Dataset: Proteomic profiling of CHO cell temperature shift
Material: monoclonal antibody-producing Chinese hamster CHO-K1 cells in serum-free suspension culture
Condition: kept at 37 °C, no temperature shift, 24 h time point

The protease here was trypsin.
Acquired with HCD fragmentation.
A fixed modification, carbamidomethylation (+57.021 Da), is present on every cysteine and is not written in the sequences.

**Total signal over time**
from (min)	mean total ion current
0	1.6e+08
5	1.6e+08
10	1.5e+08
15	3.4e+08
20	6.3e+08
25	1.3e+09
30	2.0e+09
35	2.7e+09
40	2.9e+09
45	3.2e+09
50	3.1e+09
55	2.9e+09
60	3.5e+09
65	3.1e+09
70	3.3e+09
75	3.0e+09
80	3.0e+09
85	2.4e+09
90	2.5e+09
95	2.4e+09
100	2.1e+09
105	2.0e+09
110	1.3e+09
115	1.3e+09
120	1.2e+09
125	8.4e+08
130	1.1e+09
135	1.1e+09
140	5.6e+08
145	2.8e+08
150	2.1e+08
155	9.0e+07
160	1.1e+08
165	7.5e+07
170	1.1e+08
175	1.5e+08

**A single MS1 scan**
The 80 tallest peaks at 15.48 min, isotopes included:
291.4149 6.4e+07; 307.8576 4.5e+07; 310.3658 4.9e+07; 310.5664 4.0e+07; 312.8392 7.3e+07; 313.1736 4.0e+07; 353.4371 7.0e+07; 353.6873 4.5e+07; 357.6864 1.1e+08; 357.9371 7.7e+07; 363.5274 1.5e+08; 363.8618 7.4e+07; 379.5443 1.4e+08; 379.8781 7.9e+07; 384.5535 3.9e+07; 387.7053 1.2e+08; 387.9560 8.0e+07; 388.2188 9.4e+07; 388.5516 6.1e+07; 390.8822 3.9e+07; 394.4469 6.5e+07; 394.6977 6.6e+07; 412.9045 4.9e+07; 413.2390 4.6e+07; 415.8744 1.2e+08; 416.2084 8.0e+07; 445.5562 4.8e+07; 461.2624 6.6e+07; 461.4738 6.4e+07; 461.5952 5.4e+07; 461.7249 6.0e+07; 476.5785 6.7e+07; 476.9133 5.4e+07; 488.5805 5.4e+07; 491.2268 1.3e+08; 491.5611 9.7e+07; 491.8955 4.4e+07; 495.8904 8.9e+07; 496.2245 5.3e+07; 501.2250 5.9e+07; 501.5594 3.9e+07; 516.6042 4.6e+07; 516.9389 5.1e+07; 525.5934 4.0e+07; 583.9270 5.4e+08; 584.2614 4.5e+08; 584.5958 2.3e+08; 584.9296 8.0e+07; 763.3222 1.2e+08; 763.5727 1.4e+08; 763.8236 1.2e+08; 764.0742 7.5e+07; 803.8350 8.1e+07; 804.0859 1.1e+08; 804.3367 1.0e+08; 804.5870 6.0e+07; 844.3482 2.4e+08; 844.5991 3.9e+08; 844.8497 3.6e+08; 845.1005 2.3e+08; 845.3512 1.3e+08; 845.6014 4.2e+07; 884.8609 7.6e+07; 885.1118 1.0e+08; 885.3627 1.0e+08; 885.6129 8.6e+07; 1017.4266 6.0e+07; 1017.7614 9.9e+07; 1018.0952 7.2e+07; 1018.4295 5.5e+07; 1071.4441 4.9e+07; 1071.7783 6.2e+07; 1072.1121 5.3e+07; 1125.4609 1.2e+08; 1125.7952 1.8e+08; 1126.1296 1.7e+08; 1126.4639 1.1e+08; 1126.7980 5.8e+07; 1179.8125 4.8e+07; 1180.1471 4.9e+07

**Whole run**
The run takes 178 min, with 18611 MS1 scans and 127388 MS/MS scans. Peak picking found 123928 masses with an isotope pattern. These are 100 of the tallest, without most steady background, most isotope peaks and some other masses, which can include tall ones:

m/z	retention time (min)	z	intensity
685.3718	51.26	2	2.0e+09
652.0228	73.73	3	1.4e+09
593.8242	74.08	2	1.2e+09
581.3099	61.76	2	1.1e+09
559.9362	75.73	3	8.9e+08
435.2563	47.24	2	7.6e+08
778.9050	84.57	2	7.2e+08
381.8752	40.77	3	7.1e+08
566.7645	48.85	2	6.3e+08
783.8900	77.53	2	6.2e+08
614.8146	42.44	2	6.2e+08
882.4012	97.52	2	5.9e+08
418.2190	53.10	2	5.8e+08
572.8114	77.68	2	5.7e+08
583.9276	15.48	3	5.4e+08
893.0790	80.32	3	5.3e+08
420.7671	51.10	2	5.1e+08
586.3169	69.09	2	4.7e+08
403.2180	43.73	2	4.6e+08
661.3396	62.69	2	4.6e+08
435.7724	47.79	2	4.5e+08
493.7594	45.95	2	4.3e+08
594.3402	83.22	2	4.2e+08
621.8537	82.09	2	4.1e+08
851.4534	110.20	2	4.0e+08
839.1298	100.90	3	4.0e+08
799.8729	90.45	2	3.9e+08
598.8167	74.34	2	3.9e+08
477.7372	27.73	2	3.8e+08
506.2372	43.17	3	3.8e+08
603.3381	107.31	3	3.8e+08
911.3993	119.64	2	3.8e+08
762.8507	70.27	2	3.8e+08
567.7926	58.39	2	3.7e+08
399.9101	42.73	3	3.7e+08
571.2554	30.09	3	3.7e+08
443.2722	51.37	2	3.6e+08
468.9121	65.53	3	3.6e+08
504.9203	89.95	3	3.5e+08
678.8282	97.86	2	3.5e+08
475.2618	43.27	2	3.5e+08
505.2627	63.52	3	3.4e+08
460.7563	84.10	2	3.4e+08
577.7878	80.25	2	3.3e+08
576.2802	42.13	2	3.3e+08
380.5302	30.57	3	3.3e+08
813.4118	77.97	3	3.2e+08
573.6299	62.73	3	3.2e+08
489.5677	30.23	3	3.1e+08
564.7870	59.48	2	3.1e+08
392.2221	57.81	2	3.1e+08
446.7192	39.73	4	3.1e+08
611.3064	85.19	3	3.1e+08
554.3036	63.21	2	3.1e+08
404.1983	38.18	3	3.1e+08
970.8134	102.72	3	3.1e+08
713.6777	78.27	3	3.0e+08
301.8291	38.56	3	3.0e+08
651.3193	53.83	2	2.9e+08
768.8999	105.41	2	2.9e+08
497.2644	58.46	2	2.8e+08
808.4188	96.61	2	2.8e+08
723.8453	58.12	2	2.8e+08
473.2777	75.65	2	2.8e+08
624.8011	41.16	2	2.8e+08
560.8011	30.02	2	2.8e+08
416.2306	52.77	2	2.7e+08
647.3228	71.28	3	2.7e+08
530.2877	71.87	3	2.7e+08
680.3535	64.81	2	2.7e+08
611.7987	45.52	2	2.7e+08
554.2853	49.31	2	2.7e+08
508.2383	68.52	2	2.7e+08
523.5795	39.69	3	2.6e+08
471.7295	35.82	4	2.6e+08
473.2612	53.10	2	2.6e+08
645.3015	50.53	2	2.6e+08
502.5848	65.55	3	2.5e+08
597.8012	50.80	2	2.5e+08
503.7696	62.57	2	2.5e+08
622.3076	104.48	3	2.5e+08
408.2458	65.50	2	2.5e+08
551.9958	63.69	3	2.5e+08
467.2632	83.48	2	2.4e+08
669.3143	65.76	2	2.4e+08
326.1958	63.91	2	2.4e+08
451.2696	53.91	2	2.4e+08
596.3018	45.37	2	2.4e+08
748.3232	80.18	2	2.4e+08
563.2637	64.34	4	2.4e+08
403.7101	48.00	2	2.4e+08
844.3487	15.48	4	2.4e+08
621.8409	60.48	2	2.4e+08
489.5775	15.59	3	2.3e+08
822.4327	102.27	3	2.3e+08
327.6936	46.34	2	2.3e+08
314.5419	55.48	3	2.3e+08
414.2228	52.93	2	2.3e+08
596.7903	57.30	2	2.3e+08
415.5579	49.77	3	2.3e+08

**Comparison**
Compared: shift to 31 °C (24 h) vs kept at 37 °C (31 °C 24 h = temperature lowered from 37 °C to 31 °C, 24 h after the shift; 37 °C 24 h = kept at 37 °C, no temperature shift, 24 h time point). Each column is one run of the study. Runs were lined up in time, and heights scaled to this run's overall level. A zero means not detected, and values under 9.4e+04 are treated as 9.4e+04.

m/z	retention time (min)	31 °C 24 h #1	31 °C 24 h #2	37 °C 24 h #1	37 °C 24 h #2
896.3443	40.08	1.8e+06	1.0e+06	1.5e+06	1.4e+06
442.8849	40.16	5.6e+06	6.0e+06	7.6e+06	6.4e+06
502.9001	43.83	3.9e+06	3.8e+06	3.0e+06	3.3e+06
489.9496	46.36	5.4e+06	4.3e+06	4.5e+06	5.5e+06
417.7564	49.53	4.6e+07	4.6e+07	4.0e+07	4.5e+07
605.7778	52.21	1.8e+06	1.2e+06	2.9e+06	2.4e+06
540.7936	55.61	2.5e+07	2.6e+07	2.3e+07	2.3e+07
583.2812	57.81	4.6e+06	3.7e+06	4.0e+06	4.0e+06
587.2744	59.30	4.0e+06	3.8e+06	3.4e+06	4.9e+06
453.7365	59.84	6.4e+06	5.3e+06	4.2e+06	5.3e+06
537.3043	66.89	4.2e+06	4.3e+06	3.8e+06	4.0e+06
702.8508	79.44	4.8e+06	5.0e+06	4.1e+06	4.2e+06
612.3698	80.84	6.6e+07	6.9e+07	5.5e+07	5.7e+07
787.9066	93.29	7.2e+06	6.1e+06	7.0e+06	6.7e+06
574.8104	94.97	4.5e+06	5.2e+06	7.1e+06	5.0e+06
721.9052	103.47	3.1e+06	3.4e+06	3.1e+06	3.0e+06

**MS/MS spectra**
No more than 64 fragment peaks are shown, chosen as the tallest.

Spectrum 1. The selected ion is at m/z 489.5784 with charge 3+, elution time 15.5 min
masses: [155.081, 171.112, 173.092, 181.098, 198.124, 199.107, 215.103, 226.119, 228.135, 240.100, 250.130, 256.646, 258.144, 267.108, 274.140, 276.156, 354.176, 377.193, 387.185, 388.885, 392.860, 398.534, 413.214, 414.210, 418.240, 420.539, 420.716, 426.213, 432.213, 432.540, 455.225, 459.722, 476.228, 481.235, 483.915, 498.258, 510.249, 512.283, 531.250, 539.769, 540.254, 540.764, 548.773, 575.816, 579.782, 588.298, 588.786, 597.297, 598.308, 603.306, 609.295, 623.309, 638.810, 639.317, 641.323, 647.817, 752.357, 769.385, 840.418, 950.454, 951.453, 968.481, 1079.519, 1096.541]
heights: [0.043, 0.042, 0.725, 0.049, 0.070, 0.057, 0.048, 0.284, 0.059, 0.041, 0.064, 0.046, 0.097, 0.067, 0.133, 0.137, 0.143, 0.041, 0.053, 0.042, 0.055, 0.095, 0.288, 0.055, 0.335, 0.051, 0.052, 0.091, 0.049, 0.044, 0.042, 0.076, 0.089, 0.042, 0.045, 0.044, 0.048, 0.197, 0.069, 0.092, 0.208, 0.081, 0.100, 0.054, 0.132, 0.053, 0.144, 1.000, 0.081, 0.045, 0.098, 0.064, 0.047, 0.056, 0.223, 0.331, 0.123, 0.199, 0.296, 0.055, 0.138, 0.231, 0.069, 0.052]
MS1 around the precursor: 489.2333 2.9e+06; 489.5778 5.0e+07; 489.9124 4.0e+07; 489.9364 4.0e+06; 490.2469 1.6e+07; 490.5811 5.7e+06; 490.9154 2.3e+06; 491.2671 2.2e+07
Annotated peaks:
- y2, 276.156
- y3, 413.214
- y4, 512.283
- y4++, 256.646
- y5, 641.323
- y6, 769.385
- y7, 840.418
- y7++, 420.716
- y8, 968.481
- y9, 1096.541
- y9++, 548.773
- y10++, 597.297
- y10+++, 398.534
- y11++, 647.817
- b2, 173.092
- b3, 274.140
- y2-H2O, 258.144
- y5-H2O, 623.309
- y6-NH3, 752.357
- y8-H2O, 950.454
- y8-NH3, 951.453
- y8-NH3++, 476.228
- y9-NH3, 1079.519
- y9-H2O++, 539.769
- y9-NH3++, 540.254
- y10-H2O++, 588.298
- y10-NH3++, 588.786
- y11-H2O++, 638.810
- y11-NH3++, 639.317
- b2-H2O, 155.081
- b5-H2O, 481.235
- b6-H2O, 609.295
- internal TP-CO, 171.112
- internal TP-H2O, 181.098
- internal PQ-CO, 198.124
- internal TP, 199.107
- internal PQ, 226.119
- internal HE, 267.108
- internal PQQ, 354.176
- internal TPQQ, 455.225
Top hit: TATPQQAQEVHEK (confidence 0.99)

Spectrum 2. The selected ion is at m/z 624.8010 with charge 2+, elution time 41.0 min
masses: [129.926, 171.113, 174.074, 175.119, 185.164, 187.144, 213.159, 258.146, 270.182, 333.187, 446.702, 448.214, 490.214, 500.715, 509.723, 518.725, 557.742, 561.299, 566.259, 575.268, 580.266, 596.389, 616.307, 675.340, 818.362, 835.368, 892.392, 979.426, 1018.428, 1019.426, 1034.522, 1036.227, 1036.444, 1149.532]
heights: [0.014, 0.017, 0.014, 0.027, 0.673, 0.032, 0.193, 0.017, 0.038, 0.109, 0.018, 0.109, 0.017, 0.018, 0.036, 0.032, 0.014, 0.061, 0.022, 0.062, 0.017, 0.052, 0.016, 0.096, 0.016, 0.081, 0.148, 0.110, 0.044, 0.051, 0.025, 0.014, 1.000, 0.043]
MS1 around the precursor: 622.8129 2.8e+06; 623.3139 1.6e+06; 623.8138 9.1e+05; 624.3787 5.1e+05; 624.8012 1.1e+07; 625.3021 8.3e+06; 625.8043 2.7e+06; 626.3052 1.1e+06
Annotated peaks:
- y1, 175.119
- y3, 333.187
- y4, 448.214
- y5, 561.299
- y6, 675.340
- y7, 835.368
- y8, 892.392
- y8++, 446.702
- y9, 979.426
- y9++, 490.214
- y10, 1036.444
- y10++, 518.725
- y11, 1149.532
- y11++, 575.268
- b2, 213.159
- b3, 270.182
- y10-H2O, 1018.428
- y10-NH3, 1019.426
- y10-H2O++, 509.723
- y11-H2O++, 566.259
- a2, 185.164
- internal IG, 171.113
- internal IGS, 258.146
Top hit: VIGSGCNLDSAR (confidence 0.99)

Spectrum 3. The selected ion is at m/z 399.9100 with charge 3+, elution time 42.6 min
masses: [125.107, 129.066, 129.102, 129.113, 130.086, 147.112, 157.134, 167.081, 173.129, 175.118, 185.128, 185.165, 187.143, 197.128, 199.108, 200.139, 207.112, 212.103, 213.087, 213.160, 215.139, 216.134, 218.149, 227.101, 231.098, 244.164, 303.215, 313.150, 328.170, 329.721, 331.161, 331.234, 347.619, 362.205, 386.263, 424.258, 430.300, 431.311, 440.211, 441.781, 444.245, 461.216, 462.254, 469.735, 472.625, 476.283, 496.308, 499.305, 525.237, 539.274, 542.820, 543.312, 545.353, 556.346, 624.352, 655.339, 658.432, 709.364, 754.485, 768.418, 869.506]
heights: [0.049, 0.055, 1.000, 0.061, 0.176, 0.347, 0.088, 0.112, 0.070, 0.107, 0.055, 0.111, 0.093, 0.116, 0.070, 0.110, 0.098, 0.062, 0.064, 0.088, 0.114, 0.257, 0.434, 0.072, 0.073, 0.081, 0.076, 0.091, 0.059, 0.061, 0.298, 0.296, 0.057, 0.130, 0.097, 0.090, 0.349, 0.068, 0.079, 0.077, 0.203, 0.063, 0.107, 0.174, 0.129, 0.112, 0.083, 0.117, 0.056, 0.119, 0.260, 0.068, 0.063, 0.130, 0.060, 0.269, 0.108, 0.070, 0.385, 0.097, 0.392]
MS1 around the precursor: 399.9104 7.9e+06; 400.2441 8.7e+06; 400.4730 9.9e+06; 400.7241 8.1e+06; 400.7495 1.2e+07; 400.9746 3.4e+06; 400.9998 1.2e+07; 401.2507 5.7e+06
Annotated peaks:
- y1, 147.112
- y2, 218.149
- y3, 331.234
- y4, 430.300
- y7, 754.485
- y8, 869.506
- y9++, 499.305
- y10++, 542.820
- b4, 444.245
- b6, 655.339
- b6++, 328.170
- b7, 768.418
- y1-H2O, 129.102
- y1-NH3, 130.086
- y2-H2O, 200.139
- a2, 173.129
- internal SKD-H2O, 313.150
- internal SKD, 331.161
- internal DPNI, 440.211
Top hit: LSKDPNIVIAK (confidence 0.99)

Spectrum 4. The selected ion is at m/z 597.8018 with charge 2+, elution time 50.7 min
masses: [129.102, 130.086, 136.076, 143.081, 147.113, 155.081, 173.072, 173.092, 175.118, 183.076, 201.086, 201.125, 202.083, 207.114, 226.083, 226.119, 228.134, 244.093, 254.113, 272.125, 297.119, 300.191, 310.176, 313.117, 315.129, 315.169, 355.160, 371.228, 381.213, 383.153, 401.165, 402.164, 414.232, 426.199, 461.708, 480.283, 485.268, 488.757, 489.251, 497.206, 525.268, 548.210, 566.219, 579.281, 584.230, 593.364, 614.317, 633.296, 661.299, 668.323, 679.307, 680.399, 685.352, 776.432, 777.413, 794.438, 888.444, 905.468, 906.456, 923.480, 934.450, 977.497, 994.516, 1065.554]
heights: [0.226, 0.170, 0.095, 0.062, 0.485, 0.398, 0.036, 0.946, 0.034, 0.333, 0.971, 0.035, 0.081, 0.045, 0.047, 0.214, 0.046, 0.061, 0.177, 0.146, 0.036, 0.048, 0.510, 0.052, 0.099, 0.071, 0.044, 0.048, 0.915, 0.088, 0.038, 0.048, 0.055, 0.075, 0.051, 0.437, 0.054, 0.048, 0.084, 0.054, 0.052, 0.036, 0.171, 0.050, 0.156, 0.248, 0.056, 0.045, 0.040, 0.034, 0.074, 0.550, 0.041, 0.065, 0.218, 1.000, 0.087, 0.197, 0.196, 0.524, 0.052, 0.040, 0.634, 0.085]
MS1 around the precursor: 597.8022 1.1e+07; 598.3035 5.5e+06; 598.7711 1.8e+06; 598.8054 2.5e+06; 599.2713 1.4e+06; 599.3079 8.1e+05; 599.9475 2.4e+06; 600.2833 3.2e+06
Annotated peaks:
- y1, 147.113
- y2, 310.176
- y3, 381.213
- y4, 480.283
- y5, 593.364
- y6, 680.399
- y7, 794.438
- y8, 923.480
- y9, 994.516
- y10, 1065.554
- b2, 201.086
- b3, 272.125
- b4, 401.165
- y1-H2O, 129.102
- y1-NH3, 130.086
- y7-H2O, 776.432
- y7-NH3, 777.413
- y8-H2O, 905.468
- y8-NH3, 906.456
- y9-NH3, 977.497
- y9-H2O++, 488.757
- y9-NH3++, 489.251
- b2-H2O, 183.076
- b3-H2O, 254.113
- b4-H2O, 383.153
- b6-H2O, 584.230
- a2, 173.092
- internal AA, 143.081
- internal SL, 201.125
- internal NS, 202.083
- internal EN-H2O, 226.083
- internal EN, 244.093
- internal AEN-H2O, 297.119
- internal SLV, 300.191
- internal AEN, 315.129
- internal SLVA, 371.228
- internal AENS, 402.164
- internal NSLV, 414.232
- imm(Y), 136.076
Top hit: EAAENSLVAYK (confidence 0.99)

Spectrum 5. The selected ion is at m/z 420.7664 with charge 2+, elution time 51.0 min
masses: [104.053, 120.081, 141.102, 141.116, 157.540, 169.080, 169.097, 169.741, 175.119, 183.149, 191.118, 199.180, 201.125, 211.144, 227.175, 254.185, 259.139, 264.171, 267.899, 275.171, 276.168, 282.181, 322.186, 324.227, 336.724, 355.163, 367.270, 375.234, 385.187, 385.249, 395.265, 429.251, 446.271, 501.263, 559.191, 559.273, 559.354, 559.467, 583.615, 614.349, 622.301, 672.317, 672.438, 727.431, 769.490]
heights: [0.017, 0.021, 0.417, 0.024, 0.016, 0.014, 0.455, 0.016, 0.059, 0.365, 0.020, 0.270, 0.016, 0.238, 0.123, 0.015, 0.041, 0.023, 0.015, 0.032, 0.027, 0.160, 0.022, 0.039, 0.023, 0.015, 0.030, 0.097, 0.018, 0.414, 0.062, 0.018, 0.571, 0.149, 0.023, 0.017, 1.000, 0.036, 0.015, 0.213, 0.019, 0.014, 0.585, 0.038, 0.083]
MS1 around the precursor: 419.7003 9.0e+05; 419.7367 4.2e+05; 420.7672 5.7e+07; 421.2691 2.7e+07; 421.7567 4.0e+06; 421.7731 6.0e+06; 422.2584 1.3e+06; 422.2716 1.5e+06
Annotated peaks:
- y1, 175.119
- y2, 276.168
- y3, 375.234
- y4, 446.271
- y5, 559.354
- y6, 672.438
- y6++, 336.724
- y7, 769.490
- y7++, 385.249
- b2, 169.097
- b3, 282.181
- b4, 395.265
- y2-NH3, 259.139
- b3-H2O, 264.171
- a2, 141.102
- a3, 254.185
- a4, 367.270
- internal PI-CO, 183.149
- internal VT, 201.125
- internal PI, 211.144
- internal PII, 324.227
Top hit: APIIAVTR (confidence 0.99)
Apparently also in the isolation window: IILPEGAK (2+, m/z 420.76): b2 227.175, y3 275.171, y5 501.263, y6 614.349, y7 727.431

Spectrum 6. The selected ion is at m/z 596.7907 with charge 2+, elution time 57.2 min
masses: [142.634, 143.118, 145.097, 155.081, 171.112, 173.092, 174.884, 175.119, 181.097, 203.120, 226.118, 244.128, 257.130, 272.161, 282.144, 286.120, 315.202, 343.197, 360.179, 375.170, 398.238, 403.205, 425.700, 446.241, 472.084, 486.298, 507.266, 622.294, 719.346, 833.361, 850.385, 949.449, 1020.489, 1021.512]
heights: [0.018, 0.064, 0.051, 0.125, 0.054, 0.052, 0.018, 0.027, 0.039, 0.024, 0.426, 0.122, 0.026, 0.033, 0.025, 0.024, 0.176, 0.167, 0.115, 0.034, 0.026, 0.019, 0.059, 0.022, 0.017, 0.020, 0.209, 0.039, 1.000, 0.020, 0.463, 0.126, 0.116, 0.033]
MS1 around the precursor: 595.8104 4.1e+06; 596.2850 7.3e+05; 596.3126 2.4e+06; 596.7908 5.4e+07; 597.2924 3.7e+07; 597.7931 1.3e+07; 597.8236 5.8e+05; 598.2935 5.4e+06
Annotated peaks:
- y1, 175.119
- y4, 507.266
- y5, 622.294
- y6, 719.346
- y6++, 360.179
- y7, 850.385
- y7++, 425.700
- y8, 949.449
- y9, 1020.489
- b2, 173.092
- b3, 244.128
- b4, 343.197
- y7-NH3, 833.361
- b2-H2O, 155.081
- b3-H2O, 226.118
- a2, 145.097
- a4, 315.202
- internal AV-CO, 143.118
- internal AV, 171.112
- internal TAV, 272.161
Top hit: ATAVMPDGQFR (confidence 0.99)

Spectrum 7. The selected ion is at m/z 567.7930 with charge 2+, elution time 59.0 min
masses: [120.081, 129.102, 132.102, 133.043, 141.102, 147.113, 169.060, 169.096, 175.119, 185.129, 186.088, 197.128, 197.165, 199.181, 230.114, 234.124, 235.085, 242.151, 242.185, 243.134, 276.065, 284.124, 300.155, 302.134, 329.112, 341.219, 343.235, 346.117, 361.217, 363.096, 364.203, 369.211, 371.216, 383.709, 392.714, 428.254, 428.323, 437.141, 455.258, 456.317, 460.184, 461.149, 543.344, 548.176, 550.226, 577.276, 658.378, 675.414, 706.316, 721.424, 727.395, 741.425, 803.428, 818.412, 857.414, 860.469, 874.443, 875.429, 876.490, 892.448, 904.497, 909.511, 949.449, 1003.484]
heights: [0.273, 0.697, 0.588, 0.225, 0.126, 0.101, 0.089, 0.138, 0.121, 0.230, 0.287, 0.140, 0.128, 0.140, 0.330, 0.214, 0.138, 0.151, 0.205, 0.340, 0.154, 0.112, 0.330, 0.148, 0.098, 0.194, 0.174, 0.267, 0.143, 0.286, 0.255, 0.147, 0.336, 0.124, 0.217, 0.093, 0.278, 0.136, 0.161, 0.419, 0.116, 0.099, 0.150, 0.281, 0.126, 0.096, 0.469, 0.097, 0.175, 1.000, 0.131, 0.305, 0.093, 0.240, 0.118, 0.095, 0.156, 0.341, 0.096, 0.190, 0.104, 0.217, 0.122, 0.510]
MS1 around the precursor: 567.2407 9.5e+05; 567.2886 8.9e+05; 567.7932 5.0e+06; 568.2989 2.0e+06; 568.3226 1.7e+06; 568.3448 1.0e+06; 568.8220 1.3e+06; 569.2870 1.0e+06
Annotated peaks:
- y1, 132.102
- b2, 242.185
- b3, 343.235
- b4, 456.317
- b5, 543.344
- b6, 658.378
- b7, 818.412
- b8, 875.429
- b9, 1003.484
- y2-H2O, 242.151
- y2-NH3, 243.134
- y3-NH3, 300.155
- y4-NH3, 460.184
- b8-H2O, 857.414
- a4, 428.323
- internal CGQ, 346.117
- internal SDC, 363.096
- imm(C(cam)), 133.043
Top hit: KITISDCGQL (confidence 0.99)

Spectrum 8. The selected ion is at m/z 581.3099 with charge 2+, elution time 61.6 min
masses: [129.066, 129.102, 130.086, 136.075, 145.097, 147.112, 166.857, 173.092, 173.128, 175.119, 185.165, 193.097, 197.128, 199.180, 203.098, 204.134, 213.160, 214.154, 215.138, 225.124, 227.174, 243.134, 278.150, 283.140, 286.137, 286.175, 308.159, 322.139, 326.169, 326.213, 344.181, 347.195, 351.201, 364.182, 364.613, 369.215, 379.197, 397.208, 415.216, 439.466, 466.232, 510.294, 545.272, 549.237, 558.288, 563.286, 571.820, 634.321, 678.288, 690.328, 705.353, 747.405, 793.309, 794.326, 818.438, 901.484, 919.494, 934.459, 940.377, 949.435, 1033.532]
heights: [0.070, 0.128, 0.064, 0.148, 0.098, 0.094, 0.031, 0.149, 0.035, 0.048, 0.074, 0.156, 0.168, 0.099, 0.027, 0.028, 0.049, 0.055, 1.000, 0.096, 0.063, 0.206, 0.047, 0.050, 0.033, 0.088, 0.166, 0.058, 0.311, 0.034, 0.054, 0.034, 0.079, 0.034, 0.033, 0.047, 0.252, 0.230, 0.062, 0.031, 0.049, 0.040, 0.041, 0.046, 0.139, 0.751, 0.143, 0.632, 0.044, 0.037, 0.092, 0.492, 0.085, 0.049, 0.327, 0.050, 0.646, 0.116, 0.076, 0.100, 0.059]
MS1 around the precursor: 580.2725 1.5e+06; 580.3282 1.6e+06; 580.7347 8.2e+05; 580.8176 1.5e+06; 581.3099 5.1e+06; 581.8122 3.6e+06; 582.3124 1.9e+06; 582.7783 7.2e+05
Annotated peaks:
- y1, 147.112
- y2, 278.150
- y3, 379.197
- y4, 466.232
- y5, 563.286
- y6, 634.321
- y7, 747.405
- y8, 818.438
- y9, 919.494
- b2, 243.134
- b3, 344.181
- b4, 415.216
- y1-H2O, 129.102
- y1-NH3, 130.086
- y5-H2O, 545.272
- y9-H2O, 901.484
- b2-H2O, 225.124
- b3-H2O, 326.169
- b4-H2O, 397.208
- b5-H2O, 510.294
- a2, 215.138
- internal TA-CO, 145.097
- internal TA, 173.092
- internal PST, 286.137
- internal ITA, 286.175
- internal LAPS, 369.215
Top hit: EITALAPSTMK (confidence 0.99)

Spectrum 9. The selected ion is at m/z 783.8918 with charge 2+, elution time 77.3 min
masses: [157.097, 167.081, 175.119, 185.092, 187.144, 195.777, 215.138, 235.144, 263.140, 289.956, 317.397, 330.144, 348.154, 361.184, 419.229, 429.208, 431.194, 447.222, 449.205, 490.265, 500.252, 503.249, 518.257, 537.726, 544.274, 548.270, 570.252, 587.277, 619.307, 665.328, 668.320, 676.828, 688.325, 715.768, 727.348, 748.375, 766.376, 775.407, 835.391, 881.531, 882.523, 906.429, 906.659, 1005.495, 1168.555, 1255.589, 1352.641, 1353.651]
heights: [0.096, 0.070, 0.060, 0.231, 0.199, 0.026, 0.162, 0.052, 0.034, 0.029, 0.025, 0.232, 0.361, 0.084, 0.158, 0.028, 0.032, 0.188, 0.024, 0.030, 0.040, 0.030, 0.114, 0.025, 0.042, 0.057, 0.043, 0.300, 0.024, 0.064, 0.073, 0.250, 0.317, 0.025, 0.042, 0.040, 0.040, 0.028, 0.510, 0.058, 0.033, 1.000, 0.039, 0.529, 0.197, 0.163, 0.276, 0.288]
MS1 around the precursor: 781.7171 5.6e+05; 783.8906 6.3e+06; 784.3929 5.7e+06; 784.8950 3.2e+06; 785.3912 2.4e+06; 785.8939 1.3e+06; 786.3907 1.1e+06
Annotated peaks:
- y1, 175.119
- y3, 361.184
- y5, 587.277
- y6, 688.325
- y7, 835.391
- y8, 906.429
- y9, 1005.495
- y9++, 503.249
- y10, 1168.555
- y11, 1255.589
- y12, 1352.641
- y12++, 676.828
- y13++, 727.348
- b2, 215.138
- y5-NH3, 570.252
- b5-H2O, 544.274
- a2, 187.144
- internal PS-CO, 157.097
- internal PS-H2O, 167.081
- internal PS, 185.092
- internal YV-CO, 235.144
- internal YV, 263.140
- internal PSY-H2O, 330.144
- internal PSY, 348.154
- internal VAFT, 419.229
- internal PSYV, 447.222
- internal TPSY, 449.205
- internal PSYVA, 518.257
- internal PSYVAF, 665.328
- y12 iso1, 1353.651
Top hit: ITPSYVAFTPEGER (confidence 0.99)

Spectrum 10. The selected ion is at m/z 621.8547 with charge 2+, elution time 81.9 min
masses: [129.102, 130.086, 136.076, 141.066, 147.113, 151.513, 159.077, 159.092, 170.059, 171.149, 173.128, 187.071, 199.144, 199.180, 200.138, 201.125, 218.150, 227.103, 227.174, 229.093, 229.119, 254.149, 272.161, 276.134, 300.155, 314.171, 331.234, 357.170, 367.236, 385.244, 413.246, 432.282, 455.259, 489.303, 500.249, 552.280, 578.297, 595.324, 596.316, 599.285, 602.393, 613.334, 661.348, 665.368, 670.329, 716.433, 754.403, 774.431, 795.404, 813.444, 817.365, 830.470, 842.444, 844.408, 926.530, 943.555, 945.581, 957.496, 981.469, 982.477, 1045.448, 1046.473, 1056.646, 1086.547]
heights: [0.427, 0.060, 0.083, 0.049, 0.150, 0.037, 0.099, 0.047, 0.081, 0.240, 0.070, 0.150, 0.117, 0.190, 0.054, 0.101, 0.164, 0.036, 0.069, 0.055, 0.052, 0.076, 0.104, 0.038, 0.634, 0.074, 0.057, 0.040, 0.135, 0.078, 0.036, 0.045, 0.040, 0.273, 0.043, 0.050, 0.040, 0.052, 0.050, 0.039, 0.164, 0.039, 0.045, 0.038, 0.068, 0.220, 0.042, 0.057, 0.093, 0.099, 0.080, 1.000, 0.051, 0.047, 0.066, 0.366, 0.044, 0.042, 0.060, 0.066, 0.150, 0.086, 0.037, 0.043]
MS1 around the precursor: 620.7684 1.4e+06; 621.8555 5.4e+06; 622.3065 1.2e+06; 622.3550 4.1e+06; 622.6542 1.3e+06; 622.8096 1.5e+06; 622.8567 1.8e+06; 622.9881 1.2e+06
Annotated peaks:
- y1, 147.113
- y2, 218.150
- y3, 331.234
- y4, 432.282
- y5, 489.303
- y6, 602.393
- y7, 716.433
- y8, 830.470
- y9, 943.555
- y10, 1056.646
- b2, 187.071
- b3, 300.155
- b7, 754.403
- y1-H2O, 129.102
- y1-NH3, 130.086
- y2-H2O, 200.138
- y2-NH3, 201.125
- y8-NH3, 813.444
- y9-NH3, 926.530
- a2, 159.077
- a3, 272.161
- internal LI-CO, 199.180
- internal LI, 227.174
- internal NN, 229.093
- internal DL, 229.119
- internal LGTI, 385.244
- internal LINN, 455.259
Top hit: ADLINNLGTIAK (confidence 0.99)

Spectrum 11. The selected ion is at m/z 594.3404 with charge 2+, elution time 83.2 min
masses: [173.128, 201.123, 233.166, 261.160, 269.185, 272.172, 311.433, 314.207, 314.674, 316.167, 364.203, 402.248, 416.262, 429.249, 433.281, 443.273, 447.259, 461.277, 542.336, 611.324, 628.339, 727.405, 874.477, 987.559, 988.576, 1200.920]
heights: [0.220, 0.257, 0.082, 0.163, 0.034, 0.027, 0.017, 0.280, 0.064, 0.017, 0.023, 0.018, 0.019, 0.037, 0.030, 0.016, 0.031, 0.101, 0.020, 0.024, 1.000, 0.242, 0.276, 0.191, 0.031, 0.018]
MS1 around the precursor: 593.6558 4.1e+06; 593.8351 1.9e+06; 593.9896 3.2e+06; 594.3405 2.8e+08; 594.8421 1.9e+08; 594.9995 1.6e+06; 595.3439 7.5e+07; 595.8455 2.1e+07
Annotated peaks:
- y2, 272.172
- y6, 628.339
- y6++, 314.674
- y7, 727.405
- y7++, 364.203
- y8, 874.477
- y9, 987.559
- b2, 201.123
- b3, 314.207
- b4, 461.277
- b5-H2O, 542.336
- a2, 173.128
- a4, 433.281
- internal LF-CO, 233.166
- internal LF, 261.160
Top hit: SILFVPTSAPR (confidence 0.99)

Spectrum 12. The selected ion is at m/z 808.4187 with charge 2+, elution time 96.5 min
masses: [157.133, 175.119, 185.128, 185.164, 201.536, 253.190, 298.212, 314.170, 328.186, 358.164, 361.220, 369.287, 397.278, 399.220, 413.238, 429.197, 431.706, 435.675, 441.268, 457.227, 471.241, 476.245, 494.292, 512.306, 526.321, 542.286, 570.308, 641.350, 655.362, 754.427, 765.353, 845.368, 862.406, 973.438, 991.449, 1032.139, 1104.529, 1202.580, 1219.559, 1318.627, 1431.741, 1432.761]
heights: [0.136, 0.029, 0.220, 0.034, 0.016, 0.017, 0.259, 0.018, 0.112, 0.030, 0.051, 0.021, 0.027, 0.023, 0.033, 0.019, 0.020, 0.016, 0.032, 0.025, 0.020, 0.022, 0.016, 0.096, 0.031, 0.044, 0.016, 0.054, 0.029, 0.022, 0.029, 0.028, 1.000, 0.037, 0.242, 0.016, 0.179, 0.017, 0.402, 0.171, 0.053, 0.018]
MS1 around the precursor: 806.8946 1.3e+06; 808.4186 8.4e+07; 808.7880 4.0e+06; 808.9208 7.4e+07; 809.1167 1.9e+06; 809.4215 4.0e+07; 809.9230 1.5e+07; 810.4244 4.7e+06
Annotated peaks:
- y1, 175.119
- y3, 361.220
- y4, 476.245
- y7, 765.353
- y8, 862.406
- y8++, 431.706
- y9, 991.449
- y10, 1104.529
- y11, 1219.559
- y12, 1318.627
- b2, 185.128
- b3, 298.212
- b4, 397.278
- b5, 512.306
- b7, 754.427
- y9-H2O, 973.438
- b5-H2O, 494.292
- a2, 157.133
- a4, 369.287
- internal LVD, 328.186
- internal ILVD, 441.268
- internal VDLE, 457.227
Top hit: AILVDLEPGTMDSVR (confidence 0.99)

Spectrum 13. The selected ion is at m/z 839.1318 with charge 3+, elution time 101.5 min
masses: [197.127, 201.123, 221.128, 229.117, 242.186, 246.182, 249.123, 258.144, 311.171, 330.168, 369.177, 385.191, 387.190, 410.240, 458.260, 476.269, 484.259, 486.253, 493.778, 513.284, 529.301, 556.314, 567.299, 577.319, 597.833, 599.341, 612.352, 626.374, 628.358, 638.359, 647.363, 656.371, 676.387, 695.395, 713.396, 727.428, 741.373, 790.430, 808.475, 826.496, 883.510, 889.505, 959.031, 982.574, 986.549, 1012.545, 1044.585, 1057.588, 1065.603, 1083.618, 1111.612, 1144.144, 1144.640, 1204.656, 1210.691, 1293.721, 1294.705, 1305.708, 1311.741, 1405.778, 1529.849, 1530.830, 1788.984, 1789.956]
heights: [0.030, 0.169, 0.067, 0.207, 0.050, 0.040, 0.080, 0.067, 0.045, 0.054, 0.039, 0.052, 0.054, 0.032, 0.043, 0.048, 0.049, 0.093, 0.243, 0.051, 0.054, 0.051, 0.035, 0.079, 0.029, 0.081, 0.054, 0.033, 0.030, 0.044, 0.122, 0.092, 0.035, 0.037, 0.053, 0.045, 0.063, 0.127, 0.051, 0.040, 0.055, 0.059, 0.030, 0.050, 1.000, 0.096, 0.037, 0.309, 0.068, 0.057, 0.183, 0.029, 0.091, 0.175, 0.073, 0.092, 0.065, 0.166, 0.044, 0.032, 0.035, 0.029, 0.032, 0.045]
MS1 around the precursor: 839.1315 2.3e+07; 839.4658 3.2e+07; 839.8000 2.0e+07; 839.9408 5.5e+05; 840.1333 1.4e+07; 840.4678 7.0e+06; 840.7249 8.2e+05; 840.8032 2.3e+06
Annotated peaks:
- y2, 246.182
- y4, 476.269
- y5, 577.319
- y6, 676.387
- y7, 790.430
- y8, 889.505
- y9, 986.549
- y9++, 493.778
- y10, 1057.588
- y10++, 529.301
- y11, 1204.656
- y12, 1305.708
- y17, 1788.984
- y18++, 959.031
- y22++, 1144.144
- b2, 229.117
- b3, 330.168
- b4, 387.190
- b5, 486.253
- b6, 599.341
- b7, 727.428
- b10, 1012.545
- b11, 1111.612
- b11++, 556.314
- b12, 1210.691
- b13, 1311.741
- b13++, 656.371
- b15, 1529.849
- y4-H2O, 458.260
- b4-H2O, 369.177
- b13-H2O, 1293.721
- b13-NH3, 1294.705
- b13-H2O++, 647.363
- a2, 201.123
- a11, 1083.618
- internal PV, 197.127
- internal TF-CO, 221.128
- internal LK, 242.186
- internal TF, 249.123
- internal TGV, 258.144
- internal PVN, 311.171
- internal PGMV, 385.191
- internal PVNV, 410.240
- internal PGMVV, 484.259
Top hit: VETGVLKPGMVVTFAPVNVTTEVK (confidence 0.99)

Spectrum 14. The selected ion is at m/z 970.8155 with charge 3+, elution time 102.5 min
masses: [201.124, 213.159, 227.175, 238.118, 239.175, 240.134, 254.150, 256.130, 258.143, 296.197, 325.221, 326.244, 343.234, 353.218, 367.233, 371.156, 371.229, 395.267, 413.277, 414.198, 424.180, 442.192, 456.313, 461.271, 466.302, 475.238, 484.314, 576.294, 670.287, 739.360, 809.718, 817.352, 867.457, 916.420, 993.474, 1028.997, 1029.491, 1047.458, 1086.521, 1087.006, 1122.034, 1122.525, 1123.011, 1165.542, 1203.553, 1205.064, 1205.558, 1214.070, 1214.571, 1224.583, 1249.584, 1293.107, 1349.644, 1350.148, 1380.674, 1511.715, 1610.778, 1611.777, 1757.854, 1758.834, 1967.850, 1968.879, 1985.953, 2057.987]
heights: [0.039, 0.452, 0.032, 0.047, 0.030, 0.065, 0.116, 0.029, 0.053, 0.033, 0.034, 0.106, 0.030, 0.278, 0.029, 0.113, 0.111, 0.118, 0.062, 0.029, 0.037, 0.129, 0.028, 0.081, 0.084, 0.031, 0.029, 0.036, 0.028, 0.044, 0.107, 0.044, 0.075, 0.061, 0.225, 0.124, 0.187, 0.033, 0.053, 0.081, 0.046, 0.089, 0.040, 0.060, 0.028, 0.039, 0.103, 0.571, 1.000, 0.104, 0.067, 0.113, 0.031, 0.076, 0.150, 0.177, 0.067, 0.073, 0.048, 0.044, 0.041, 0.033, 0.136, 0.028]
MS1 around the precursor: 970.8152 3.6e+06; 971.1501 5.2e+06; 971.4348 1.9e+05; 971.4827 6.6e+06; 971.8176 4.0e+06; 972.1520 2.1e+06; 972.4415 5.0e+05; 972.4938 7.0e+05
Annotated peaks:
- y4, 461.271
- y5, 576.294
- y6, 739.360
- y7, 867.457
- y10, 1224.583
- y12, 1380.674
- y13, 1511.715
- y14, 1610.778
- y15, 1757.854
- y17, 1985.953
- y17++, 993.474
- y18++, 1028.997
- y19++, 1086.521
- y20++, 1122.034
- y21++, 1165.542
- y22++, 1214.070
- y23++, 1249.584
- y24++, 1293.107
- y25++, 1349.644
- b2, 213.159
- b3, 326.244
- b4, 413.277
- b5, 484.314
- y22-H2O++, 1205.064
- y22-NH3++, 1205.558
- b4-H2O, 395.267
- b5-H2O, 466.302
- internal IS, 201.124
- internal II, 227.175
- internal SAP-H2O, 238.118
- internal SAP, 256.130
- internal PSAD, 371.156
- internal PSADA, 442.192
- internal PMFV, 475.238
- y18++ iso1, 1029.491
- y22++ iso1, 1214.571
- y25++ iso1, 1350.148
- y14 iso1, 1611.777
Top hit: VIISAPSADAPMFVMGVNQDKYDNSLK (confidence 0.99)

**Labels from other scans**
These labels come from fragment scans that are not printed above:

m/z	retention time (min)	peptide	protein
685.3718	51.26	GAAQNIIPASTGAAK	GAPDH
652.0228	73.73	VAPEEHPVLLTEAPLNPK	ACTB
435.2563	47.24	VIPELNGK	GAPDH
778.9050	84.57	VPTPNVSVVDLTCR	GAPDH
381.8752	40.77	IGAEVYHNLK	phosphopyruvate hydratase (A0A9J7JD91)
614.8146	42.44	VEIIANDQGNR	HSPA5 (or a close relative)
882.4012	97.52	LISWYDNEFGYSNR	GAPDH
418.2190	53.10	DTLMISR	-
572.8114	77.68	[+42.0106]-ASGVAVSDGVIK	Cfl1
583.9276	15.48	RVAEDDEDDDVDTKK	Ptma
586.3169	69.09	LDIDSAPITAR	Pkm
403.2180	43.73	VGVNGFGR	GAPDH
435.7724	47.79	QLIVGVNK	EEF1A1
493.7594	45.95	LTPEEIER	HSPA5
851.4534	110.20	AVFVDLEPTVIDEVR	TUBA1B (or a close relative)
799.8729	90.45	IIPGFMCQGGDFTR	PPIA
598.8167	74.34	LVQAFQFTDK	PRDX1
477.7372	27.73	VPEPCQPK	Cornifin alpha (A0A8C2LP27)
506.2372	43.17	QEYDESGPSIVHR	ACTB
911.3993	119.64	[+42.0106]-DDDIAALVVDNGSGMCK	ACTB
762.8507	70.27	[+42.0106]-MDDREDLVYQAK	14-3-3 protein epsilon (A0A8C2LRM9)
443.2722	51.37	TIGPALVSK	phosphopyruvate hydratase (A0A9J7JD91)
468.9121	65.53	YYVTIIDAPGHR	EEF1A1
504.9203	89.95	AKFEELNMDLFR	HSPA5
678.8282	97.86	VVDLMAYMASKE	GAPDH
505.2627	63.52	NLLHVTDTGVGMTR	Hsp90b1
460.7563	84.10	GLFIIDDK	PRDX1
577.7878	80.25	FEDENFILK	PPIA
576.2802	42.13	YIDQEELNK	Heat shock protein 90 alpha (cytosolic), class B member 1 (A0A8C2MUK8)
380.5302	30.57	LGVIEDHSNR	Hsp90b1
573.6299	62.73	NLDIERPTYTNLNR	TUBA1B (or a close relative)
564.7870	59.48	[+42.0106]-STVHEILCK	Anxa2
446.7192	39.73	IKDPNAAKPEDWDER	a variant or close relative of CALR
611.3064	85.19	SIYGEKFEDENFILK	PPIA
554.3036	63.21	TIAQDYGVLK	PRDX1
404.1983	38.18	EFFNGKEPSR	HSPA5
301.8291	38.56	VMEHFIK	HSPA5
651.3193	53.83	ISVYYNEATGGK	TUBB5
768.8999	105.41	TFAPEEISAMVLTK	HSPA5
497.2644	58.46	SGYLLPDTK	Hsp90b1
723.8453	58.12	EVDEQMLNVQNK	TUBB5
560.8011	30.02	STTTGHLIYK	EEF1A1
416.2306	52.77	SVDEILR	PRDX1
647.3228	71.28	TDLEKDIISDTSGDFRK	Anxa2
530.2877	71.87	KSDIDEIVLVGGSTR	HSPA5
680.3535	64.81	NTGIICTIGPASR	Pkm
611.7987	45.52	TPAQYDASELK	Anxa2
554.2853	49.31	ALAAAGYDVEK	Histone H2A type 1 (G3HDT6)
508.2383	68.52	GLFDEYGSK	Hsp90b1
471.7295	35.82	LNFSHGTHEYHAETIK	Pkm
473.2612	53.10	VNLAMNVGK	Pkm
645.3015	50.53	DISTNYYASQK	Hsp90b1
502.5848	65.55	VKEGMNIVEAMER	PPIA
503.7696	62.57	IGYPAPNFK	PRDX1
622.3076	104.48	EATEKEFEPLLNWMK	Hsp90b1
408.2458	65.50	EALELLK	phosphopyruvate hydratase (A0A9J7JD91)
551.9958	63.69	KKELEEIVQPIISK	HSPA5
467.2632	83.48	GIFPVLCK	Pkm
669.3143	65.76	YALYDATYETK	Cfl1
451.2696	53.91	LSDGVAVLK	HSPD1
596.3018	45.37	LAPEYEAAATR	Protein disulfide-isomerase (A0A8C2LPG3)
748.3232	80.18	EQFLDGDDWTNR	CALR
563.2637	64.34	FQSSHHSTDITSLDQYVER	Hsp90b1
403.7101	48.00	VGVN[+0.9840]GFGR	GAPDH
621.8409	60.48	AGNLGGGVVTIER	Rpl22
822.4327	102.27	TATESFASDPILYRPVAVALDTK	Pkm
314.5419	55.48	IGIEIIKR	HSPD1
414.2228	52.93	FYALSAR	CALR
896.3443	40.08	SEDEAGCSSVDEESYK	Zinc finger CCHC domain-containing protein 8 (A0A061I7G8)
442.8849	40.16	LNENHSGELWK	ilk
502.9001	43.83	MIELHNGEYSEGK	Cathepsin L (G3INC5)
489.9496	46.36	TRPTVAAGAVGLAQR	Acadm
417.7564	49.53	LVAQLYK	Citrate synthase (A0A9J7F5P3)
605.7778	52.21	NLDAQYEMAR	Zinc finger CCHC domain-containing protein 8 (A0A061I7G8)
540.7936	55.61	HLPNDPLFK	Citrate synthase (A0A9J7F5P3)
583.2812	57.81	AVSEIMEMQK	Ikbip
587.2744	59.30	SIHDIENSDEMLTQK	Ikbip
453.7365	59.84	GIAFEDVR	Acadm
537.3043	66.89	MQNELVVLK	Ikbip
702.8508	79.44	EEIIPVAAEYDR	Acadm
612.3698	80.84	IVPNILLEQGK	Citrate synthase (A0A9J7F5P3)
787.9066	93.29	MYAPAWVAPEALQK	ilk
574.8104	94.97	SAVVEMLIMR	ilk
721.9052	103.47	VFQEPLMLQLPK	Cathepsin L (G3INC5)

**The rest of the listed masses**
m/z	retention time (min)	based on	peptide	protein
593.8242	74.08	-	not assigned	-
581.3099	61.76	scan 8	EITALAPSTMK	ACTB
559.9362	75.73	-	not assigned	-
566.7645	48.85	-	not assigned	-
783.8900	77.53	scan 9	ITPSYVAFTPEGER	HSPA5
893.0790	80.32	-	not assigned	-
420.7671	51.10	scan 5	APIIAVTR	Pkm
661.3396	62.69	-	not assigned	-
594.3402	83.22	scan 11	SILFVPTSAPR	Hsp90b1
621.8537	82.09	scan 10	ADLINNLGTIAK	Heat shock protein 90 alpha (cytosolic), class B member 1 (A0A8C2MUK8)
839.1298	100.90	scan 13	VETGVLKPGMVVTFAPVNVTTEVK	EEF1A1
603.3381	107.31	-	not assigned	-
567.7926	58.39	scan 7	KITISDCGQL	PPIA
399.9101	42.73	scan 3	LSKDPNIVIAK	Protein disulfide-isomerase (A0A8C2LPG3)
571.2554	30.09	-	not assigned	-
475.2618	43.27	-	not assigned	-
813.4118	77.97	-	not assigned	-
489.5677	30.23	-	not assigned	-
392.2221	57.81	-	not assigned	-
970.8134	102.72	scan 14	VIISAPSADAPMFVMGVNQDKYDNSLK	GAPDH
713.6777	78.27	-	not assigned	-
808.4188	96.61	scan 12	AILVDLEPGTMDSVR	TUBB5
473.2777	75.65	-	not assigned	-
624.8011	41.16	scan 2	VIGSGCNLDSAR	L-lactate dehydrogenase (G3I255)
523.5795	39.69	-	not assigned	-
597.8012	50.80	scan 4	EAAENSLVAYK	14-3-3 protein epsilon (A0A8C2LRM9)
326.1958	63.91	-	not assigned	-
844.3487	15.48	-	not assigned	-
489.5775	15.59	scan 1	TATPQQAQEVHEK	Triosephosphate isomerase (A0A8C2N272)
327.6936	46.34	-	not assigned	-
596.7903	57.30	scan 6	ATAVMPDGQFR	PRDX1
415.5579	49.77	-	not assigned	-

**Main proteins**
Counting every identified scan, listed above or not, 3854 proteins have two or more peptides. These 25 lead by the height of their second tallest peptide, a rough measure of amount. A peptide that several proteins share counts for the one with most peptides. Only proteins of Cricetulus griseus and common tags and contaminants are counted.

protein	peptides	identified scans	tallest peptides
Glyceraldehyde-3-phosphate dehydrogenase (GAPDH, P17244)	119	685	2.0e+09 1.2e+09 1.1e+09
Actin, cytoplasmic 1 (ACTB, P48975)	111	473	1.4e+09 1.1e+09 8.5e+08
Elongation factor 1-alpha 1 (EEF1A1, P62629)	82	399	1.4e+09 7.8e+08 4.5e+08
Endoplasmic reticulum chaperone BiP (HSPA5, G3I8R9)	79	349	8.5e+08 7.0e+08 6.6e+08
Pyruvate kinase (Pkm, A0A9J7K853)	84	334	5.1e+08 4.7e+08 4.1e+08
Endoplasmin (Hsp90b1, G3HQM6)	120	675	5.2e+08 4.4e+08 4.2e+08
Peroxiredoxin-1 (PRDX1, Q9JKY1)	29	67	5.7e+08 4.1e+08 3.9e+08
Peptidyl-prolyl cis-trans isomerase A (PPIA, P14851)	33	120	5.9e+08 3.9e+08 3.7e+08
Tubulin alpha-1B chain (TUBA1B, P68361)	76	218	4.0e+08 3.8e+08 3.2e+08
14-3-3 protein epsilon (LOC100753603, A0A8C2LRM9)	40	176	3.8e+08 3.7e+08 2.5e+08
phosphopyruvate hydratase (LOC113830659, A0A9J7JD91)	75	312	7.1e+08 3.6e+08 2.5e+08
Heat shock protein 90 alpha (cytosolic), class B member 1 (LOC100754792, A0A8C2MUK8)	89	266	4.1e+08 3.3e+08 3.2e+08
Heat shock cognate 71 kDa protein (HSPA8, P19378)	82	249	3.1e+08 3.1e+08 2.7e+08
Tubulin beta-5 chain (TUBB5, P69893)	119	336	3.0e+08 2.9e+08 2.8e+08
Annexin (Anxa2, A0A8C2QG32)	65	131	3.1e+08 2.8e+08 2.7e+08
60 kDa heat shock protein, mitochondrial (HSPD1, P18687)	71	276	2.4e+08 2.4e+08 2.3e+08
Protein disulfide-isomerase (A0A8C2LPG3)	84	159	3.7e+08 2.4e+08 1.9e+08
Calreticulin (CALR, Q8K3H7)	51	153	3.1e+08 2.4e+08 2.3e+08
Cofilin 1, non-muscle (Cfl1, G3IDM2)	29	119	5.7e+08 2.4e+08 1.0e+08
L-lactate dehydrogenase (I79_017480, G3I255)	50	88	2.8e+08 2.2e+08 1.7e+08
Phosphoglycerate kinase 1 (PGK1, P50310)	51	113	2.3e+08 2.0e+08 1.5e+08
Prothymosin alpha (Ptma, A0A9J7FBS8)	7	30	5.4e+08 1.9e+08 4.4e+07
Histone H2A type 1 (I79_008702, G3HDT6)	25	45	2.7e+08 1.8e+08 1.6e+08
Nucleolin (Ncl, A0A8C2QPD9)	59	133	1.9e+08 1.6e+08 1.3e+08
Annexin (Anxa1, G3I5L3)	45	97	1.8e+08 1.6e+08 1.4e+08

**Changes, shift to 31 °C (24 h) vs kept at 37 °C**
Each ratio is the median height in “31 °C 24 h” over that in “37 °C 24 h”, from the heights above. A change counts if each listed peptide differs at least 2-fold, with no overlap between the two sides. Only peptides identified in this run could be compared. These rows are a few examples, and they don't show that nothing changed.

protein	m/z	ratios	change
Medium-chain specific acyl-CoA dehydrogenase, mitochondrial (Acadm, A0A9J7F7Y3)	489.9496, 453.7365, 702.8508	0.97, 1.2, 1.2	not clearly different
Cathepsin L (LOC100768693, G3INC5)	721.9052, 502.9001	1.1, 1.2	not clearly different
Citrate synthase (Cs, A0A9J7F5P3)	612.3698, 417.7564, 540.7936	1.2, 1.1, 1.1	not clearly different
IKBKB interacting protein (Ikbip, G3I2N0)	583.2812, 537.3043, 587.2744	1, 1.1, 0.94	not clearly different
Scaffold protein ILK (ilk, C0SSX9)	442.8849, 574.8104, 787.9066	0.83, 0.8, 0.97	not clearly different
Zinc finger CCHC domain-containing protein 8 (H671_4g12372, A0A061I7G8)	605.7778, 896.3443	0.57, 0.97	not clearly different